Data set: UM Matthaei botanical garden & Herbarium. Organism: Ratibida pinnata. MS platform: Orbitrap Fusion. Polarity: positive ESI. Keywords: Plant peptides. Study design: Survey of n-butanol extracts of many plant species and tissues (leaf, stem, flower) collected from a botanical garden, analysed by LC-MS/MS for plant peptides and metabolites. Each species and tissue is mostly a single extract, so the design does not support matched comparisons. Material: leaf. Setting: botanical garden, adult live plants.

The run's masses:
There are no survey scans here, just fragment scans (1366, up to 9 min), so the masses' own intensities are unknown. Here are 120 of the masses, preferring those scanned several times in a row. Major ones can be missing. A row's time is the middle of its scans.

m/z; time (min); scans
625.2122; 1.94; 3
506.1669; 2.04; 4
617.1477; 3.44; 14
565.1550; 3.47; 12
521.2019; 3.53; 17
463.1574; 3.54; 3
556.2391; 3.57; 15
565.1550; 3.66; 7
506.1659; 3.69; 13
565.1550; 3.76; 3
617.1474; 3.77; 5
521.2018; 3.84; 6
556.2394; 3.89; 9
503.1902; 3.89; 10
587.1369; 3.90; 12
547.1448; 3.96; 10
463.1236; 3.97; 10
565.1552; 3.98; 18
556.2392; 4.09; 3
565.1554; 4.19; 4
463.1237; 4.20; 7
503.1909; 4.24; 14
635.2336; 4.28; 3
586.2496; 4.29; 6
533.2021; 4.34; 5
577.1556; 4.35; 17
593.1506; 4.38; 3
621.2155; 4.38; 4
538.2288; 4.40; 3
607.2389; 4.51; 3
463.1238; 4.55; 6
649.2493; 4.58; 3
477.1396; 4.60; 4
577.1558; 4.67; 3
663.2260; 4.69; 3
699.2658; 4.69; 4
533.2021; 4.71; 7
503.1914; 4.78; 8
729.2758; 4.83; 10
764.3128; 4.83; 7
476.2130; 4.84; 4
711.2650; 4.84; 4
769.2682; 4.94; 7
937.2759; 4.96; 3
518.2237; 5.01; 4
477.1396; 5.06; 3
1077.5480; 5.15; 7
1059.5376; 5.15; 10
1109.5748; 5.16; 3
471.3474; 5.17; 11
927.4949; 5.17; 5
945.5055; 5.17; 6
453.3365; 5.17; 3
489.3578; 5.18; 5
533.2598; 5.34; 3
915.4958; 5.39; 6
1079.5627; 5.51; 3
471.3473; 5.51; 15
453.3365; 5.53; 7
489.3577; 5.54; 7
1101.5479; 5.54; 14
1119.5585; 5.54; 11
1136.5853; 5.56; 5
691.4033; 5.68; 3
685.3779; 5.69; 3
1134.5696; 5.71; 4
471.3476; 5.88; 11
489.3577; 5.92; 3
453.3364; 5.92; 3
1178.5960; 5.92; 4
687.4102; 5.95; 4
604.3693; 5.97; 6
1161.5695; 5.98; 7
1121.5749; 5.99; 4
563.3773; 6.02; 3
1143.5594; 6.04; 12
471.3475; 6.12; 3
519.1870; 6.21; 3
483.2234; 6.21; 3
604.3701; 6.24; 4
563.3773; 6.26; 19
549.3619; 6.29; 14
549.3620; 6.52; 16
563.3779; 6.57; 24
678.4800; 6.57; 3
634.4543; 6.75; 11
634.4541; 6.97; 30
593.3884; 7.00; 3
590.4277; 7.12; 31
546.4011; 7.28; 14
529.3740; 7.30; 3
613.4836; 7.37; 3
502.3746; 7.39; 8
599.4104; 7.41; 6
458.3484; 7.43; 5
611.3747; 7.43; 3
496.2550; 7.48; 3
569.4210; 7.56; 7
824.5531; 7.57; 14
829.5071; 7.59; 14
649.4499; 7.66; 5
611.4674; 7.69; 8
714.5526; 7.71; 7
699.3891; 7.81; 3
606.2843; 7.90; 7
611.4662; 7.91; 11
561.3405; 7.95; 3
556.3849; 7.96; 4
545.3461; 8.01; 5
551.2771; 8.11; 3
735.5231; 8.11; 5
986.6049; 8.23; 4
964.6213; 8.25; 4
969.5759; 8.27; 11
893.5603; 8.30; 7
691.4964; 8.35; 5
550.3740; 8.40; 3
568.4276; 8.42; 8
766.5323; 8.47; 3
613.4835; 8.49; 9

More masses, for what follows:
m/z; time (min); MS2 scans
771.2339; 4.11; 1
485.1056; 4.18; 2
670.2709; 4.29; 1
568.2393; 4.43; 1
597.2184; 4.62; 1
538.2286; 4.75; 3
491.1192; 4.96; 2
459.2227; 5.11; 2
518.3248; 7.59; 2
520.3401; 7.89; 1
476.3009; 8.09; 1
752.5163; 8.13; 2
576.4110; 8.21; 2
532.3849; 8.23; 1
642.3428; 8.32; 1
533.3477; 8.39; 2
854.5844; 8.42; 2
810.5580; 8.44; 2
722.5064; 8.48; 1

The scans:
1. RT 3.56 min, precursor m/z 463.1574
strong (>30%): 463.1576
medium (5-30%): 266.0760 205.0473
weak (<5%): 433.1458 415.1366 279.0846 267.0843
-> [M+Na]+ of C21H28O10; best candidate, uncertain: COc1cc(C(O)C(CO)Oc2c(OC)cc(C(O)C(O)CO)cc2OC)ccc1O.
Chance of each structure for C21H28O10 [M+Na]+: COc1cc(C(O)C(CO)Oc2c(OC)cc(C(O)C(O)CO)cc2OC)ccc1O: 0.61; none of these: 0.39
Fragment ions: 463.1576 C21H28NaO10+ (precursor); 433.1458 C20H26NaO9+ (CH2O lost); 415.1366 C20H24NaO8+ (CH4O2 lost); 267.0843 C11H16NaO6+; 266.0760 C11H15NaO6+•; 205.0473 C9H10NaO4+

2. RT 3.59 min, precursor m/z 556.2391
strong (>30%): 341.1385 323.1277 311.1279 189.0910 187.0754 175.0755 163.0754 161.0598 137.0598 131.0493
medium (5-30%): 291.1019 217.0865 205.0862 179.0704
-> COc1cc(C(O)C2COC(c3ccc(OC4OC(CO)C(O)C(O)C4O)c(OC)c3)C2CO)ccc1O or a close isomer (C26H34O12, [M+NH4]+). Class: Lignan glycosides.
Chance of each structure for C26H34O12 [M+NH4]+: olivil 4-O-glucopyranoside, COc1cc(CC2(O)COC(c3ccc(OC4OC(CO)C(O)C(O)C4O)c(OC)c3)C2CO)ccc1O: 0.08; COc1cc(C(O)C2COC(c3ccc(OC4OC(CO)C(O)C(O)C4O)c(OC)c3)C2CO)ccc1O: 0.08; Olivil 4'-O-glucoside, COc1cc(C2OCC(O)(Cc3ccc(OC4OC(CO)C(O)C(O)C4O)c(OC)c3)C2CO)ccc1O: 0.06; COc1cc2c(cc1O)CC(O)(CO)C(CO)C2c1ccc(OC2OC(CO)C(O)C(O)C2O)c(OC)c1: 0.05; Tanegoside (Not validated), COc1cc(C2OCC(C(OC3OC(CO)C(O)C(O)C3O)c3ccc(O)c(OC)c3)C2CO)ccc1O: 0.04; none of these: 0.69
Fragment ions: 291.1019 C19H15O3+; 217.0865 C13H13O3+; 205.0862 C12H13O3+; 189.0910 C12H13O2+; 187.0754 C12H11O2+; 179.0704 C10H11O3+; 175.0755 C11H11O2+; 163.0754 C10H11O2+; 161.0598 C10H9O2+; 137.0598 C8H9O2+; 131.0493 C9H7O+

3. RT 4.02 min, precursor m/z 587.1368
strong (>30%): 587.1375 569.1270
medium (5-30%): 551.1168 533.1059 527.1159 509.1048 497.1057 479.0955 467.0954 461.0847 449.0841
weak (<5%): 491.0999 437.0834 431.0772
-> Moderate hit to Schaftoside, O=c1cc(-c2ccc(O)cc2)oc2c(C3OCC(O)C(O)C3O)c(O)c(C3OC(CO)C(O)C(O)C3O)c(O)c12; C26H28O14 as [M+Na]+. The formula is firmer than the structure. Ambiguous: Isoschaftoside (O=c1cc(-c2ccc(O)cc2)oc2c(C3OC(CO)C(O)C(O)C3O)c(O)c(C3OCC(O)C(O)C3O)c(O)c12) fits too. (Phenylpropanoids and polyketides / Flavonoids).
Fragment ions: 587.1375 C26H28NaO14+ (precursor); 569.1270 C26H26NaO13+ (H2O lost); 527.1159 C24H24NaO12+ (C2H4O2 lost); 509.1048 C24H22NaO11+ (C2H6O3 lost); 497.1057 C23H22NaO11+ (C3H6O3 lost); 479.0955 C23H20NaO10+; 467.0954 C22H20NaO10+; 449.0841 C22H18NaO9+; 437.0834 C21H18NaO9+; 431.0772 C24H15O8+

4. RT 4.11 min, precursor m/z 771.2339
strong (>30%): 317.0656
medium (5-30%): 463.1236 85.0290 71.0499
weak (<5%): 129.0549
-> [M+H]+ of C34H42O20; a weak lead is COc1cc(-c2oc3cc(OC4OC(COC5OC(C)C(O)C(O)C5O)C(O)C(O)C4O)cc(O)c3c(=O)c2OC2OC(C)C(O)C(O)C2O)ccc1O or something close to it. Class: Flavonoids.
Fragment ions: 463.1236 C22H23O11+; 317.0656 C16H13O7+; 129.0549 C6H9O3+; 85.0290 C4H5O2+; 71.0499 C4H7O+

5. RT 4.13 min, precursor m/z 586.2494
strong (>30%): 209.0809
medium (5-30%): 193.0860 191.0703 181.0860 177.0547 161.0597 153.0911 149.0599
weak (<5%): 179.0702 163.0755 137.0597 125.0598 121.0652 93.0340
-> [M+NH4]+ of C27H36O13; a weak lead is Citrusin B, COc1cc(C(O)C(CO)Oc2c(OC)cc(C=CCO)cc2OC)ccc1OC1OC(CO)C(O)C(O)C1O or something close to it.
Chance of each structure for C27H36O13 [M+NH4]+: Citrusin B, COc1cc(C(O)C(CO)Oc2c(OC)cc(C=CCO)cc2OC)ccc1OC1OC(CO)C(O)C(O)C1O: 0.30; Guaiacylglycerol beta-sinapyl ether 7-O-glucoside, COc1cc(C(OC2OC(CO)C(O)C(O)C2O)C(CO)Oc2c(OC)cc(C=CCO)cc2OC)ccc1O: 0.11; COc1cc(C(O)C(CO)Oc2c(OC)cc(C=CCOC3OC(CO)C(O)C(O)C3O)cc2OC)ccc1O: 0.03; none of these: 0.56
Fragment ions: 209.0809 C11H13O4+; 193.0860 C11H13O3+; 191.0703 C11H11O3+; 181.0860 C10H13O3+; 177.0547 C10H9O3+; 161.0597 C10H9O2+; 153.0911 C9H13O2+; 149.0599 C9H9O2+

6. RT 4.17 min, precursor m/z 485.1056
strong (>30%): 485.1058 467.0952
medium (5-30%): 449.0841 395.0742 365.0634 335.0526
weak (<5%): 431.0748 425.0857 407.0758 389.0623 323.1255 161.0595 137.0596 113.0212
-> Likely Isoscoparin, COc1cc(-c2cc(=O)c3c(O)c(C4OC(CO)C(O)C(O)C4O)c(O)cc3o2)ccc1O or a close isomer (C22H22O11, [M+Na]+).
Chance of each structure for C22H22O11 [M+Na]+: Isoscoparin, COc1cc(-c2cc(=O)c3c(O)c(C4OC(CO)C(O)C(O)C4O)c(O)cc3o2)ccc1O: 0.09; Swertiajaponin, COc1cc2oc(-c3ccc(O)c(O)c3)cc(=O)c2c(O)c1C1OC(CO)C(O)C(O)C1O: 0.04; none of these: 0.87
Fragment ions: 485.1058 C22H22NaO11+ (precursor); 467.0952 C22H20NaO10+ (H2O lost); 395.0742 C19H16NaO8+ (C3H6O3 lost); 365.0634 C18H14NaO7+; 335.0526 C17H12NaO6+

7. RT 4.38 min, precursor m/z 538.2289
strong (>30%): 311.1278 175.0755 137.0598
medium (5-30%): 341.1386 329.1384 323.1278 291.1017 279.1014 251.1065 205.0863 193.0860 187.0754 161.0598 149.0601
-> Level 2: Dehydrodiconiferyl alcohol 4-O-beta-D-glucopyranoside | C26H32O11 | [M+NH4]+ | COc1cc(C2Oc3c(OC)cc(C=CCO)cc3C2CO)ccc1OC1OC(CO)C(O)C(O)C1O Regioisomers cannot be ruled out by MS2.
Fragment ions: 341.1386 C20H21O5+; 329.1384 C19H21O5+; 311.1278 C19H19O4+; 291.1017 C19H15O3+; 279.1014 C18H15O3+; 251.1065 C17H15O2+; 205.0863 C12H13O3+; 193.0860 C11H13O3+; 187.0754 C12H11O2+; 175.0755 C11H11O2+; 161.0598 C10H9O2+; 149.0601 C9H9O2+; 137.0598 C8H9O2+

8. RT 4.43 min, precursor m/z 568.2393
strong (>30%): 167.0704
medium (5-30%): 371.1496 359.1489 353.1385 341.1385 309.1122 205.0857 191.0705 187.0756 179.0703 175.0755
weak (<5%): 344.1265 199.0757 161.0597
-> [M+NH4]+ of C27H34O12; a weak lead is Scorzonoside, COc1cc(C2Oc3c(OC)cc(C=CCO)cc3C2CO)cc(OC)c1OC1OC(CO)C(O)C(O)C1O or something close to it. Class: 2-arylbenzofuran flavonoids.
Chance of each structure for C27H34O12 [M+NH4]+: Scorzonoside, COc1cc(C2Oc3c(OC)cc(C=CCO)cc3C2CO)cc(OC)c1OC1OC(CO)C(O)C(O)C1O: 0.13; COc1cc(C2Oc3c(OC)cc(C=CCO)cc3C2COC2OC(CO)C(O)C(O)C2O)cc(OC)c1O: 0.04; none of these: 0.83
Fragment ions: 371.1496 C21H23O6+; 359.1489 C20H23O6+; 341.1385 C20H21O5+; 309.1122 C19H17O4+; 205.0857 C12H13O3+; 199.0757 C13H11O2+; 191.0705 C11H11O3+; 187.0756 C12H11O2+; 179.0703 C10H11O3+; 175.0755 C11H11O2+; 167.0704 C9H11O3+; 161.0597 C10H9O2+

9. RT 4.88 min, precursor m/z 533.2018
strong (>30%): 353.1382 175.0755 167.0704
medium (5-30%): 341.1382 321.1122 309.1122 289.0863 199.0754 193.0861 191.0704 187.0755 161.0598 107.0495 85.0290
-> [M+H-H2O]+ of C27H34O12; a weak lead is COc1cc(C2Oc3c(OC)cc(C=CCO)cc3C2COC2OC(CO)C(O)C(O)C2O)cc(OC)c1O or something close to it. Class: 2-arylbenzofuran flavonoids.
Fragment ions: 353.1382 C21H21O5+; 341.1382 C20H21O5+; 321.1122 C20H17O4+; 309.1122 C19H17O4+; 289.0863 C19H13O3+; 199.0754 C13H11O2+; 193.0861 C11H13O3+; 191.0704 C11H11O3+; 187.0755 C12H11O2+; 175.0755 C11H11O2+; 167.0704 C9H11O3+; 161.0598 C10H9O2+; 107.0495 C7H7O+; 85.0290 C4H5O2+

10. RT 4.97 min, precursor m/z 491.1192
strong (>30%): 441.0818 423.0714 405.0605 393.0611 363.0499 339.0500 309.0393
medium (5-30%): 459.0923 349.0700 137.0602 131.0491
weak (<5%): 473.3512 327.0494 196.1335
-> [M+H]+ of C23H22O12; a weak lead is kaempferol-O-acetylhexoside, CC(=O)OCC1OC(Oc2c(-c3ccc(O)cc3)oc3cc(O)cc(O)c3c2=O)C(O)C(O)C1O or something close to it. This scan alone may not settle the call.
Chance of each structure for C23H22O12 [M+H]+: kaempferol-O-acetylhexoside, CC(=O)OCC1OC(Oc2c(-c3ccc(O)cc3)oc3cc(O)cc(O)c3c2=O)C(O)C(O)C1O: 0.15; none of these: 0.85
Fragment ions: 459.0923 C22H19O11+ (CH4O lost); 441.0818 C22H17O10+; 423.0714 C22H15O9+; 405.0605 C22H13O8+; 393.0611 C21H13O8+; 363.0499 C20H11O7+; 349.0700 C20H13O6+; 339.0500 C18H11O7+; 309.0393 C17H9O6+; 137.0602 C8H9O2+; 131.0491 C9H7O+

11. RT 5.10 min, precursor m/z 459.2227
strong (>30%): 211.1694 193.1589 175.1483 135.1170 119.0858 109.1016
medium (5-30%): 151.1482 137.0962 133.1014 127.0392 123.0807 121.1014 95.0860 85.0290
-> [M+H]+ of C22H34O10; a weak lead is CC1=CC(=O)CC(C)(C)C1CCC(C)OC1OC(COC(=O)CC(=O)O)C(O)C(O)C1O or something close to it. Class: Fatty Acyls.
Fragment ions: 211.1694 C13H23O2+; 193.1589 C13H21O+; 175.1483 C13H19+; 151.1482 C11H19+; 137.0962 C9H13O+; 135.1170 C10H15+; 133.1014 C10H13+; 127.0392 C6H7O3+; 123.0807 C8H11O+; 121.1014 C9H13+; 119.0858 C9H11+; 109.1016 C8H13+; 95.0860 C7H11+; 85.0290 C4H5O2+

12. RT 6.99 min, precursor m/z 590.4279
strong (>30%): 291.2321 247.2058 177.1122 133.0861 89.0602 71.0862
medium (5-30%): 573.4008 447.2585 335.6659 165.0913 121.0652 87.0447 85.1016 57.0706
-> [M+NH4]+ of C31H56O9; a weak lead is CCCCCCCCCc1ccc(OCCOCCOCCOCCOCCOCCOCCOCCO)cc1 or something close to it. Class: Phenol ethers.
Chance of each structure for C31H56O9 [M+NH4]+: CCCCCCCCCc1ccc(OCCOCCOCCOCCOCCOCCOCCOCCO)cc1: 0.42; CCCCCCC(C)(C)c1ccc(OCCOCCOCCOCCOCCOCCOCCOCCO)cc1: 0.07; CCC(C)CCC(CC)c1ccc(OCCOCCOCCOCCOCCOCCOCCOCCO)cc1: 0.03; none of these: 0.48
Fragment ions: 573.4008 C31H57O9+ (NH3 lost); 447.2585 C22H39O9+; 291.2321 C19H31O2+; 247.2058 C17H27O+; 165.0913 C10H13O2+; 121.0652 C8H9O+; 87.0447 C4H7O2+; 85.1016 C6H13+; 71.0862 C5H11+; 57.0706 C4H9+

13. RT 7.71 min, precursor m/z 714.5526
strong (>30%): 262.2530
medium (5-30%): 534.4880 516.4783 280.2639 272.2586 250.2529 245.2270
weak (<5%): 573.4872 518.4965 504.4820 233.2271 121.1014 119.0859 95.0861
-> Tentatively the lipid HexCer 34:2;O3 (C40H75NO9, [M+H]+).
Fragment ions: 534.4880 C34H64NO3+; 516.4783 C34H62NO2+; 280.2639 C18H34NO+; 272.2586 C16H34NO2+; 262.2530 C18H32N+; 250.2529 C17H32N+; 245.2270 C18H29+

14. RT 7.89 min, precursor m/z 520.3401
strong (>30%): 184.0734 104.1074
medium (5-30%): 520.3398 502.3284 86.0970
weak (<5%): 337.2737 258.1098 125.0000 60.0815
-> Fragments are those of a lysophosphatidylcholine. Mass fits LPC 18:2, C26H50NO7P, as [M+H]+. The chain is known only by its carbons and double bonds.
Fragment ions: 520.3398 C26H51NO7P+ (precursor); 502.3284 C26H49NO6P+ (H2O lost); 184.0734 C5H15NO4P+; 104.1074 C5H14NO+; 86.0970 C5H12N+

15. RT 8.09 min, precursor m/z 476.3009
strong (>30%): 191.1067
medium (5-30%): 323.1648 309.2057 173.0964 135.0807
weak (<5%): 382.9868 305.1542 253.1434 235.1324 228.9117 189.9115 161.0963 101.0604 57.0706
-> [M+NH4]+ of C27H38O6, probably CCCCOCCOCC(O)COc1ccc(C(C)(C)c2ccc(OCC3CO3)cc2)cc1. Class: Benzene and substituted derivatives.
Chance of each structure for C27H38O6 [M+NH4]+: CCCCOCCOCC(O)COc1ccc(C(C)(C)c2ccc(OCC3CO3)cc2)cc1: 0.78; none of these: 0.22
Fragment ions: 309.2057 C18H29O4+ (piece *C(C)(C)c1ccc(OCC(O)COCCOCCCC)cc1); 191.1067 C12H15O2+ (piece *C(C)(C)c1ccc(OCC2CO2)cc1); 173.0964 C12H13O+; 135.0807 C9H11O+

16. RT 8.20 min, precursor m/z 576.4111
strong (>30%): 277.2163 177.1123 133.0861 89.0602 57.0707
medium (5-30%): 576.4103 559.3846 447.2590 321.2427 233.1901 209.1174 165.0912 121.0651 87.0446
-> [M+NH4]+ of C30H54O9; best candidate, uncertain: Anapoe-X-114, CC(C)(C)CC(C)(C)c1ccc(OCCOCCOCCOCCOCCOCCOCCOCCO)cc1.
Chance of each structure for C30H54O9 [M+NH4]+: Anapoe-X-114, CC(C)(C)CC(C)(C)c1ccc(OCCOCCOCCOCCOCCOCCOCCOCCO)cc1: 0.54; CCCCCCCCc1ccc(OCCOCCOCCOCCOCCOCCOCCOCCO)cc1: 0.11; none of these: 0.35
Fragment ions: 576.4103 C30H58NO9+ (precursor); 559.3846 C30H55O9+ (NH3 lost); 447.2590 C22H39O9+; 277.2163 C18H29O2+; 233.1901 C16H25O+; 209.1174 C12H17O3+; 177.1123 C8H17O4+; 165.0912 C10H13O2+; 133.0861 C6H13O3+; 121.0651 C8H9O+; 89.0602 C4H9O2+; 87.0446 C4H7O2+; 57.0707 C4H9+

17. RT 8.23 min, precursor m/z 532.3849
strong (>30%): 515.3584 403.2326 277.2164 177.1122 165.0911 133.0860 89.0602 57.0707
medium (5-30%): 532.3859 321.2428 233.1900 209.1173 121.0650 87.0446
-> [M+NH4]+ of C28H50O8, probably CC(C)(C)CC(C)(C)c1ccc(OCCOCCOCCOCCOCCOCCOCCO)cc1. Class: Benzene and substituted derivatives.
Chance of each structure for C28H50O8 [M+NH4]+: CC(C)(C)CC(C)(C)c1ccc(OCCOCCOCCOCCOCCOCCOCCO)cc1: 0.79; none of these: 0.21
Fragment ions: 532.3859 C28H54NO8+ (precursor); 515.3584 C28H51O8+ (NH3 lost); 403.2326 C20H35O8+ (piece *c1ccc(OCCOCCOCCOCCOCCOCCOCCO)cc1); 277.2164 C18H29O2+ (piece *CCOCCOc1ccc(C(C)(C)CC(C)(C)C)cc1); 233.1900 C16H25O+ (piece *CCOc1ccc(C(C)(C)CC(C)(C)C)cc1); 209.1173 C12H17O3+; 165.0911 C10H13O2+; 121.0650 C8H9O+; 87.0446 C4H7O2+; 57.0707 C4H9+ (piece *C(C)(C)C)

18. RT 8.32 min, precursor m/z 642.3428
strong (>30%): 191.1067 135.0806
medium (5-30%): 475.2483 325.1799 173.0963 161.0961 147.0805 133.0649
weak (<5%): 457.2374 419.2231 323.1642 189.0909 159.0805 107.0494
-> [M+NH4]+ of C39H44O7, probably CC(C)(c1ccc(OCC(O)COc2ccc(C(C)(C)c3ccc(OCC4CO4)cc3)cc2)cc1)c1ccc(OCC2CO2)cc1. Class: Benzene and substituted derivatives.
Chance of each structure for C39H44O7 [M+NH4]+: CC(C)(c1ccc(OCC(O)COc2ccc(C(C)(C)c3ccc(OCC4CO4)cc3)cc2)cc1)c1ccc(OCC2CO2)cc1: 0.70; none of these: 0.30
Fragment ions: 475.2483 C30H35O5+; 325.1799 C21H25O3+; 191.1067 C12H15O2+ (piece *C(C)(C)c1ccc(OCC2CO2)cc1); 173.0963 C12H13O+; 161.0961 C11H13O+; 159.0805 C11H11O+; 147.0805 C10H11O+; 135.0806 C9H11O+; 133.0649 C9H9O+

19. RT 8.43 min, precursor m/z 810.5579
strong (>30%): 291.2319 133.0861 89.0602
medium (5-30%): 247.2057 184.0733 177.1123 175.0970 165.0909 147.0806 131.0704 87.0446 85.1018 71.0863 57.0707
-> [M+NH4]+ of C41H76O14; a weak lead is CCCCCCCCCc1ccc(OCCOCCOCCOCCOCCOCCOCCOCCOCCOCCOCCOCCOCCO)cc1 or something close to it.
Chance of each structure for C41H76O14 [M+NH4]+: CCCCCCCCCc1ccc(OCCOCCOCCOCCOCCOCCOCCOCCOCCOCCOCCOCCOCCO)cc1: 0.23; CCCCCCC(C)(C)c1ccc(OCCOCCOCCOCCOCCOCCOCCOCCOCCOCCOCCOCCOCCO)cc1: 0.05; CCC(C)CCC(CC)c1ccc(OCCOCCOCCOCCOCCOCCOCCOCCOCCOCCOCCOCCOCCO)cc1: 0.05; CCCCCC(C)(CC)c1ccc(OCCOCCOCCOCCOCCOCCOCCOCCOCCOCCOCCOCCOCCO)cc1: 0.03; none of these: 0.64
Fragment ions: 291.2319 C19H31O2+; 247.2057 C17H27O+; 177.1123 C8H17O4+; 175.0970 C8H15O4+; 165.0909 C10H13O2+; 147.0806 C10H11O+; 133.0861 C6H13O3+; 131.0704 C6H11O3+; 89.0602 C4H9O2+; 87.0446 C4H7O2+; 85.1018 C6H13+; 71.0863 C5H11+; 57.0707 C4H9+

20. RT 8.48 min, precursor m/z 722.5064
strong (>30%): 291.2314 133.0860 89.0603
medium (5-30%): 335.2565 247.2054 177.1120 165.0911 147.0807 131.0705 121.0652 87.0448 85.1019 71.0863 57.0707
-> [M+NH4]+ of C37H68O12; a weak lead is CCCCCCCCCc1ccc(OCCOCCOCCOCCOCCOCCOCCOCCOCCOCCOCCO)cc1 or something close to it. Class: Phenol ethers.
Chance of each structure for C37H68O12 [M+NH4]+: CCCCCCCCCc1ccc(OCCOCCOCCOCCOCCOCCOCCOCCOCCOCCOCCO)cc1: 0.37; CCCCCCC(C)(C)c1ccc(OCCOCCOCCOCCOCCOCCOCCOCCOCCOCCOCCO)cc1: 0.11; CCC(C)CCC(CC)c1ccc(OCCOCCOCCOCCOCCOCCOCCOCCOCCOCCOCCO)cc1: 0.06; none of these: 0.46
Fragment ions: 291.2314 C19H31O2+; 247.2054 C17H27O+; 177.1120 C8H17O4+; 165.0911 C10H13O2+; 147.0807 C10H11O+; 133.0860 C6H13O3+; 131.0705 C6H11O3+; 121.0652 C8H9O+; 89.0603 C4H9O2+; 87.0448 C4H7O2+; 85.1019 C6H13+; 71.0863 C5H11+; 57.0707 C4H9+

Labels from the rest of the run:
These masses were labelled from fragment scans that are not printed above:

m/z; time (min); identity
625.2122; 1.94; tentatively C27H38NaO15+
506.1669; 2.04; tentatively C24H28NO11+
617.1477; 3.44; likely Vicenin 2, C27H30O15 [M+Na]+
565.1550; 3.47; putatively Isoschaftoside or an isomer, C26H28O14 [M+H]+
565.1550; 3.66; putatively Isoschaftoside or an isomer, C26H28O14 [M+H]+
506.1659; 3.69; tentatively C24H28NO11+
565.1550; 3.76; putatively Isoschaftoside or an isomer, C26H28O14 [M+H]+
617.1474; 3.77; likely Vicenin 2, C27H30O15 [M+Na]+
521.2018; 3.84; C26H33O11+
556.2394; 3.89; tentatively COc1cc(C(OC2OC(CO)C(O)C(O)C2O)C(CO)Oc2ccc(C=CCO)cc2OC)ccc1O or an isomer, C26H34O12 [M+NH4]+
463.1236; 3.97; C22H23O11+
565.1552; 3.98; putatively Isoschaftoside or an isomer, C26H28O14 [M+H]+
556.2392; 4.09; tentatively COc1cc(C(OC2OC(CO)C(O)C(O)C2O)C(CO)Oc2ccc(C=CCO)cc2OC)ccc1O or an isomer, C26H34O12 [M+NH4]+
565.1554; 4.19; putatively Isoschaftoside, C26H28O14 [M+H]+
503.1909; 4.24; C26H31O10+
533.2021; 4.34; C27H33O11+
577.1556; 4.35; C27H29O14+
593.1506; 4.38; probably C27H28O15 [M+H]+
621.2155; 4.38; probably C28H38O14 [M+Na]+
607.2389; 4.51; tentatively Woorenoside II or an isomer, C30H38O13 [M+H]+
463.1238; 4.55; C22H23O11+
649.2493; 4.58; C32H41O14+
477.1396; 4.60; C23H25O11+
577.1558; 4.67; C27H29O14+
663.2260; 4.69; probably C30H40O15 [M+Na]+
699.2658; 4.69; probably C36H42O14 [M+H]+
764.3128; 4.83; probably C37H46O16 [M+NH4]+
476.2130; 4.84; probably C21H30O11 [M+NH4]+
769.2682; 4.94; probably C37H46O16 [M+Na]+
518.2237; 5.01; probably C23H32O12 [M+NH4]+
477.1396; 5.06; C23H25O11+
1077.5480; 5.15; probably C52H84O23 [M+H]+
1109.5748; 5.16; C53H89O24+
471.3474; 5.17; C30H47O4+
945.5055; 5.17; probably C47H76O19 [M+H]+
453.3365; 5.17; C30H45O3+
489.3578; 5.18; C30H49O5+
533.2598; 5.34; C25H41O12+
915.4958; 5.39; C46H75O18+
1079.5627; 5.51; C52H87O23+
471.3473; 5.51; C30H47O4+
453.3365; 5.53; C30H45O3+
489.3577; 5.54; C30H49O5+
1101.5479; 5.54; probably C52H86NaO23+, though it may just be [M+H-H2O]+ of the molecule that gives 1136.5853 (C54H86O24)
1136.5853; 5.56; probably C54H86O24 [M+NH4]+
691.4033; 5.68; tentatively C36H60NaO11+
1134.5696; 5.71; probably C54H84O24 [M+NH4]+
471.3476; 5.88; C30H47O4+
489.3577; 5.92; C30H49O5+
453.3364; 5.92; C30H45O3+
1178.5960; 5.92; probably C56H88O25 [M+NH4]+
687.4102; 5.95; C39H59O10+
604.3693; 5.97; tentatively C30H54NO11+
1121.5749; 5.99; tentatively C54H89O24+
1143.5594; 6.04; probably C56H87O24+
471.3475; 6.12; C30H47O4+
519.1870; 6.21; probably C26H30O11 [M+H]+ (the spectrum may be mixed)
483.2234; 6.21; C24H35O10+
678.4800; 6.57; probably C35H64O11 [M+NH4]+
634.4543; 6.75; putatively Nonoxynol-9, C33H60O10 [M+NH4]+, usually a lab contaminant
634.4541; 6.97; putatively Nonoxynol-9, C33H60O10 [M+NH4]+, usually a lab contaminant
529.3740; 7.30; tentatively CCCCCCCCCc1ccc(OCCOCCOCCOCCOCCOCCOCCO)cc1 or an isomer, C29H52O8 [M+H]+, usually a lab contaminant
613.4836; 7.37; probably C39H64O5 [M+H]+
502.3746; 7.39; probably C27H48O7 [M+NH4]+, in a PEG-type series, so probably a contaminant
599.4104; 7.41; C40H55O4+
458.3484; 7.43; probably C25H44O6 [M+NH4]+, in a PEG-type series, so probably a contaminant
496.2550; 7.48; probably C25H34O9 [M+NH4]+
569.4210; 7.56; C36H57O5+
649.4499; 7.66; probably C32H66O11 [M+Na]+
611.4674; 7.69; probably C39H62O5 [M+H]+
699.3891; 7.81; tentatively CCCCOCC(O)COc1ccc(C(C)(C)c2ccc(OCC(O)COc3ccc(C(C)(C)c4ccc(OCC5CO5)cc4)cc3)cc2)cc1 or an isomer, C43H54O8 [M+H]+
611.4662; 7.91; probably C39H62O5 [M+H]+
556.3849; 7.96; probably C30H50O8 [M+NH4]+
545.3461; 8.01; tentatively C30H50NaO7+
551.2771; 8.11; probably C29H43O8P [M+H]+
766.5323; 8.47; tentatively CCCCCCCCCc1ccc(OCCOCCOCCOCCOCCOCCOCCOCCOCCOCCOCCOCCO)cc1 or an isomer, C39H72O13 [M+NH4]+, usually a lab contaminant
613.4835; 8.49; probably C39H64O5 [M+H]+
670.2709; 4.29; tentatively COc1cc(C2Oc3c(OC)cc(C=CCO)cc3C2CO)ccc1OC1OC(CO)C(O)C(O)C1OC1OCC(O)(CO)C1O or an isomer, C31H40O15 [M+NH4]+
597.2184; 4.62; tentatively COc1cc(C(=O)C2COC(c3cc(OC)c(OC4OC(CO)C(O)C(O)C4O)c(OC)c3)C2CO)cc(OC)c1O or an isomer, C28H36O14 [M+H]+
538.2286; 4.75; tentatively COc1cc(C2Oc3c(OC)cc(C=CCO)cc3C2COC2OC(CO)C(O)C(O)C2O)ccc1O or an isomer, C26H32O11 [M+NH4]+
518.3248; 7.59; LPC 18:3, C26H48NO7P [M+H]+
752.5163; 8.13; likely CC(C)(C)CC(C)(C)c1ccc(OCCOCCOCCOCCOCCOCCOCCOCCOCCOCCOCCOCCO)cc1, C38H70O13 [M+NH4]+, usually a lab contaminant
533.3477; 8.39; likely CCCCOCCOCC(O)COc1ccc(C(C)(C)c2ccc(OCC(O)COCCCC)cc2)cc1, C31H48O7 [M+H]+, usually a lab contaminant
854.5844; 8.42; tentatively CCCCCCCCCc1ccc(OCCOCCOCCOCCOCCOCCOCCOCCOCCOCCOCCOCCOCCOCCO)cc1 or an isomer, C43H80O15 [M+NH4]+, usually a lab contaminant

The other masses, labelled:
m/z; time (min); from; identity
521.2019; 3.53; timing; probably [M+H-H2O]+ of the molecule that gives 556.2391 (C26H34O12)
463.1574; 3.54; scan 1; tentatively COc1cc(C(O)C(CO)Oc2c(OC)cc(C(O)C(O)CO)cc2OC)ccc1O, C21H28O10 [M+Na]+
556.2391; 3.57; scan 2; COc1cc(C(O)C2COC(c3ccc(OC4OC(CO)C(O)C(O)C4O)c(OC)c3)C2CO)ccc1O or an isomer, C26H34O12 [M+NH4]+
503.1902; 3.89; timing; probably [M+H-2H2O]+ of the molecule that gives 556.2394 (C26H34O12)
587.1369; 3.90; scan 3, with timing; tentatively Schaftoside or an isomer, C26H28O14 [M+Na]+, though it may just be [M+Na]+ of the molecule that gives 565.1552 (putatively Isoschaftoside or an isomer)
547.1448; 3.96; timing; probably [M+H-H2O]+ of the molecule that gives 565.1552 (putatively Isoschaftoside or an isomer)
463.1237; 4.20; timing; probably [M+H]+ of the molecule that gives 485.1056 (likely Isoscoparin or an isomer)
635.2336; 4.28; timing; probably [M+H-H2O]+ of the molecule that gives 670.2709 (C31H40O15)
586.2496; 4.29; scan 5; tentatively Citrusin B or an isomer, C27H36O13 [M+NH4]+
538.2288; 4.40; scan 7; putatively Dehydrodiconiferyl alcohol 4-O-beta-D-glucopyranoside or an isomer, C26H32O11 [M+NH4]+
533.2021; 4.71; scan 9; tentatively COc1cc(C2Oc3c(OC)cc(C=CCO)cc3C2COC2OC(CO)C(O)C(O)C2O)cc(OC)c1O or an isomer, C27H34O12 [M+H-H2O]+
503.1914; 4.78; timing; probably [M+H-H2O]+ of the molecule that gives 538.2286 (C26H32O11)
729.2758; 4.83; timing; probably [M+H-H2O]+ of the molecule that gives 764.3128 (C37H46O16)
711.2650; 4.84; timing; probably [M+H-2H2O]+ of the molecule that gives 764.3128 (C37H46O16)
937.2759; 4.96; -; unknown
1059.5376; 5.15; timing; probably [M+H-H2O]+ of the molecule that gives 1077.5480 (C52H84O23)
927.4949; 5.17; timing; probably [M+H-H2O]+ of the molecule that gives 945.5055 (C47H76O19)
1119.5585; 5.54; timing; probably [M+H]+ of the molecule that gives 1136.5853 (C54H86O24)
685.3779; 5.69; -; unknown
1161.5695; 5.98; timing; probably [M+H]+ of the molecule that gives 1178.5960 (C56H88O25)
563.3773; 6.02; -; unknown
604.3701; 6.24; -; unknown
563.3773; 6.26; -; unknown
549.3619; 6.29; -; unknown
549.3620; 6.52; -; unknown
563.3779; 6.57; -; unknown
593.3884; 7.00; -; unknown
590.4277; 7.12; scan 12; tentatively CCCCCCCCCc1ccc(OCCOCCOCCOCCOCCOCCOCCOCCO)cc1 or an isomer, C31H56O9 [M+NH4]+, usually a lab contaminant
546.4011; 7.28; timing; probably [M+NH4]+ of the molecule that gives 529.3740 (tentatively CCCCCCCCCc1ccc(OCCOCCOCCOCCOCCOCCOCCO)cc1 or an isomer), usually a lab contaminant
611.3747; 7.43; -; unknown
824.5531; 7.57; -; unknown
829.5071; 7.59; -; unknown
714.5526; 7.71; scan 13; tentatively HexCer 34:2;O3, C40H75NO9 [M+H]+
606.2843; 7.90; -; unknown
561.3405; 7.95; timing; probably [M+Na]+ of the molecule that gives 556.3849 (C30H50O8)
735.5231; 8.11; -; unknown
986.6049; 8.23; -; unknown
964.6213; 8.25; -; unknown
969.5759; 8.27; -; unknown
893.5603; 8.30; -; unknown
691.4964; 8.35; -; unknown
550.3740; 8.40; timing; probably [M+NH4]+ of the molecule that gives 533.3477 (C31H48O7), usually a lab contaminant
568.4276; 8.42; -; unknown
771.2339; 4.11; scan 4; tentatively COc1cc(-c2oc3cc(OC4OC(COC5OC(C)C(O)C(O)C5O)C(O)C(O)C4O)cc(O)c3c(=O)c2OC2OC(C)C(O)C(O)C2O)ccc1O or an isomer, C34H42O20 [M+H]+
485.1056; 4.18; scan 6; likely Isoscoparin or an isomer, C22H22O11 [M+Na]+
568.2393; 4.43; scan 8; tentatively Scorzonoside or an isomer, C27H34O12 [M+NH4]+
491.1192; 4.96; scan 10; tentatively kaempferol-O-acetylhexoside or an isomer, C23H22O12 [M+H]+
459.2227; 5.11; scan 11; tentatively CC1=CC(=O)CC(C)(C)C1CCC(C)OC1OC(COC(=O)CC(=O)O)C(O)C(O)C1O or an isomer, C22H34O10 [M+H]+
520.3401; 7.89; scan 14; LPC 18:2, C26H50NO7P [M+H]+
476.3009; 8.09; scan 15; likely CCCCOCCOCC(O)COc1ccc(C(C)(C)c2ccc(OCC3CO3)cc2)cc1, C27H38O6 [M+NH4]+, usually a lab contaminant
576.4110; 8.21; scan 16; tentatively Anapoe-X-114, C30H54O9 [M+NH4]+, usually a lab contaminant
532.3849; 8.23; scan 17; likely CC(C)(C)CC(C)(C)c1ccc(OCCOCCOCCOCCOCCOCCOCCO)cc1, C28H50O8 [M+NH4]+, usually a lab contaminant
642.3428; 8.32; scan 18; likely CC(C)(c1ccc(OCC(O)COc2ccc(C(C)(C)c3ccc(OCC4CO4)cc3)cc2)cc1)c1ccc(OCC2CO2)cc1, C39H44O7 [M+NH4]+, usually a lab contaminant
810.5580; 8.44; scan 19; tentatively CCCCCCCCCc1ccc(OCCOCCOCCOCCOCCOCCOCCOCCOCCOCCOCCOCCOCCO)cc1 or an isomer, C41H76O14 [M+NH4]+, usually a lab contaminant
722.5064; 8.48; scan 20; tentatively CCCCCCCCCc1ccc(OCCOCCOCCOCCOCCOCCOCCOCCOCCOCCOCCO)cc1 or an isomer, C37H68O12 [M+NH4]+, usually a lab contaminant

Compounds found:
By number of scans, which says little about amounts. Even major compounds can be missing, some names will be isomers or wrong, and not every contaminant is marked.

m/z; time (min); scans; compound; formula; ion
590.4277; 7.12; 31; tentatively CCCCCCCCCc1ccc(OCCOCCOCCOCCOCCOCCOCCOCCO)cc1 or an isomer, usually a lab contaminant; C31H56O9; [M+NH4]+
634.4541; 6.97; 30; putatively Nonoxynol-9, usually a lab contaminant; C33H60O10; [M+NH4]+
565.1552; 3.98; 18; putatively Isoschaftoside or an isomer; C26H28O14; [M+H]+
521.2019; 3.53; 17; COc1cc(C(O)C2COC(c3ccc(OC4OC(CO)C(O)C(O)C4O)c(OC)c3)C2CO)ccc1O or an isomer; C26H34O12; probably [M+H-H2O]+
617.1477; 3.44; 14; likely Vicenin 2; C27H30O15; [M+Na]+
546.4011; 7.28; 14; tentatively CCCCCCCCCc1ccc(OCCOCCOCCOCCOCCOCCOCCO)cc1 or an isomer, usually a lab contaminant; C29H52O8; probably [M+NH4]+
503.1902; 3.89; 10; tentatively COc1cc(C(OC2OC(CO)C(O)C(O)C2O)C(CO)Oc2ccc(C=CCO)cc2OC)ccc1O or an isomer; C26H34O12; probably [M+H-2H2O]+
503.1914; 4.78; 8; tentatively COc1cc(C2Oc3c(OC)cc(C=CCO)cc3C2COC2OC(CO)C(O)C(O)C2O)ccc1O or an isomer; C26H32O11; probably [M+H-H2O]+
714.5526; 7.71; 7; tentatively HexCer 34:2;O3; C40H75NO9; [M+H]+
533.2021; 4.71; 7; tentatively COc1cc(C2Oc3c(OC)cc(C=CCO)cc3C2COC2OC(CO)C(O)C(O)C2O)cc(OC)c1O or an isomer; C27H34O12; [M+H-H2O]+
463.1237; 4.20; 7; likely Isoscoparin or an isomer; C22H22O11; probably [M+H]+
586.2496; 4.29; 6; tentatively Citrusin B or an isomer; C27H36O13; [M+NH4]+
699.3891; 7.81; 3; tentatively CCCCOCC(O)COc1ccc(C(C)(C)c2ccc(OCC(O)COc3ccc(C(C)(C)c4ccc(OCC5CO5)cc4)cc3)cc2)cc1 or an isomer; C43H54O8; [M+H]+
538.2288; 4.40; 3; putatively Dehydrodiconiferyl alcohol 4-O-beta-D-glucopyranoside or an isomer; C26H32O11; [M+NH4]+
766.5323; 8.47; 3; tentatively CCCCCCCCCc1ccc(OCCOCCOCCOCCOCCOCCOCCOCCOCCOCCOCCOCCO)cc1 or an isomer, usually a lab contaminant; C39H72O13; [M+NH4]+
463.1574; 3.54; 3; tentatively COc1cc(C(O)C(CO)Oc2c(OC)cc(C(O)C(O)CO)cc2OC)ccc1O; C21H28O10; [M+Na]+
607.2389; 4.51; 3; tentatively Woorenoside II or an isomer; C30H38O13; [M+H]+
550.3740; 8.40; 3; likely CCCCOCCOCC(O)COc1ccc(C(C)(C)c2ccc(OCC(O)COCCCC)cc2)cc1, usually a lab contaminant; C31H48O7; probably [M+NH4]+
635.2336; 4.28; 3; tentatively COc1cc(C2Oc3c(OC)cc(C=CCO)cc3C2CO)ccc1OC1OC(CO)C(O)C(O)C1OC1OCC(O)(CO)C1O or an isomer; C31H40O15; probably [M+H-H2O]+
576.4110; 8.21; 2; tentatively Anapoe-X-114, usually a lab contaminant; C30H54O9; [M+NH4]+
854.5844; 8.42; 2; tentatively CCCCCCCCCc1ccc(OCCOCCOCCOCCOCCOCCOCCOCCOCCOCCOCCOCCOCCOCCO)cc1 or an isomer, usually a lab contaminant; C43H80O15; [M+NH4]+
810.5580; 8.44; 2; tentatively CCCCCCCCCc1ccc(OCCOCCOCCOCCOCCOCCOCCOCCOCCOCCOCCOCCOCCO)cc1 or an isomer, usually a lab contaminant; C41H76O14; [M+NH4]+
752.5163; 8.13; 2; likely CC(C)(C)CC(C)(C)c1ccc(OCCOCCOCCOCCOCCOCCOCCOCCOCCOCCOCCOCCO)cc1, usually a lab contaminant; C38H70O13; [M+NH4]+
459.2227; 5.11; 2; tentatively CC1=CC(=O)CC(C)(C)C1CCC(C)OC1OC(COC(=O)CC(=O)O)C(O)C(O)C1O or an isomer; C22H34O10; [M+H]+
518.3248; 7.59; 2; LPC 18:3; C26H48NO7P; [M+H]+
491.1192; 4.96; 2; tentatively kaempferol-O-acetylhexoside or an isomer; C23H22O12; [M+H]+
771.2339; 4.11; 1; tentatively COc1cc(-c2oc3cc(OC4OC(COC5OC(C)C(O)C(O)C5O)C(O)C(O)C4O)cc(O)c3c(=O)c2OC2OC(C)C(O)C(O)C2O)ccc1O or an isomer; C34H42O20; [M+H]+
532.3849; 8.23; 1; likely CC(C)(C)CC(C)(C)c1ccc(OCCOCCOCCOCCOCCOCCOCCO)cc1, usually a lab contaminant; C28H50O8; [M+NH4]+
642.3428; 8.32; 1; likely CC(C)(c1ccc(OCC(O)COc2ccc(C(C)(C)c3ccc(OCC4CO4)cc3)cc2)cc1)c1ccc(OCC2CO2)cc1, usually a lab contaminant; C39H44O7; [M+NH4]+
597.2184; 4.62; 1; tentatively COc1cc(C(=O)C2COC(c3cc(OC)c(OC4OC(CO)C(O)C(O)C4O)c(OC)c3)C2CO)cc(OC)c1O or an isomer; C28H36O14; [M+H]+
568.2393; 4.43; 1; tentatively Scorzonoside or an isomer; C27H34O12; [M+NH4]+
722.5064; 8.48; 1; tentatively CCCCCCCCCc1ccc(OCCOCCOCCOCCOCCOCCOCCOCCOCCOCCOCCO)cc1 or an isomer, usually a lab contaminant; C37H68O12; [M+NH4]+
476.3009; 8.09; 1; likely CCCCOCCOCC(O)COc1ccc(C(C)(C)c2ccc(OCC3CO3)cc2)cc1, usually a lab contaminant; C27H38O6; [M+NH4]+
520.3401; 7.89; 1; LPC 18:2; C26H50NO7P; [M+H]+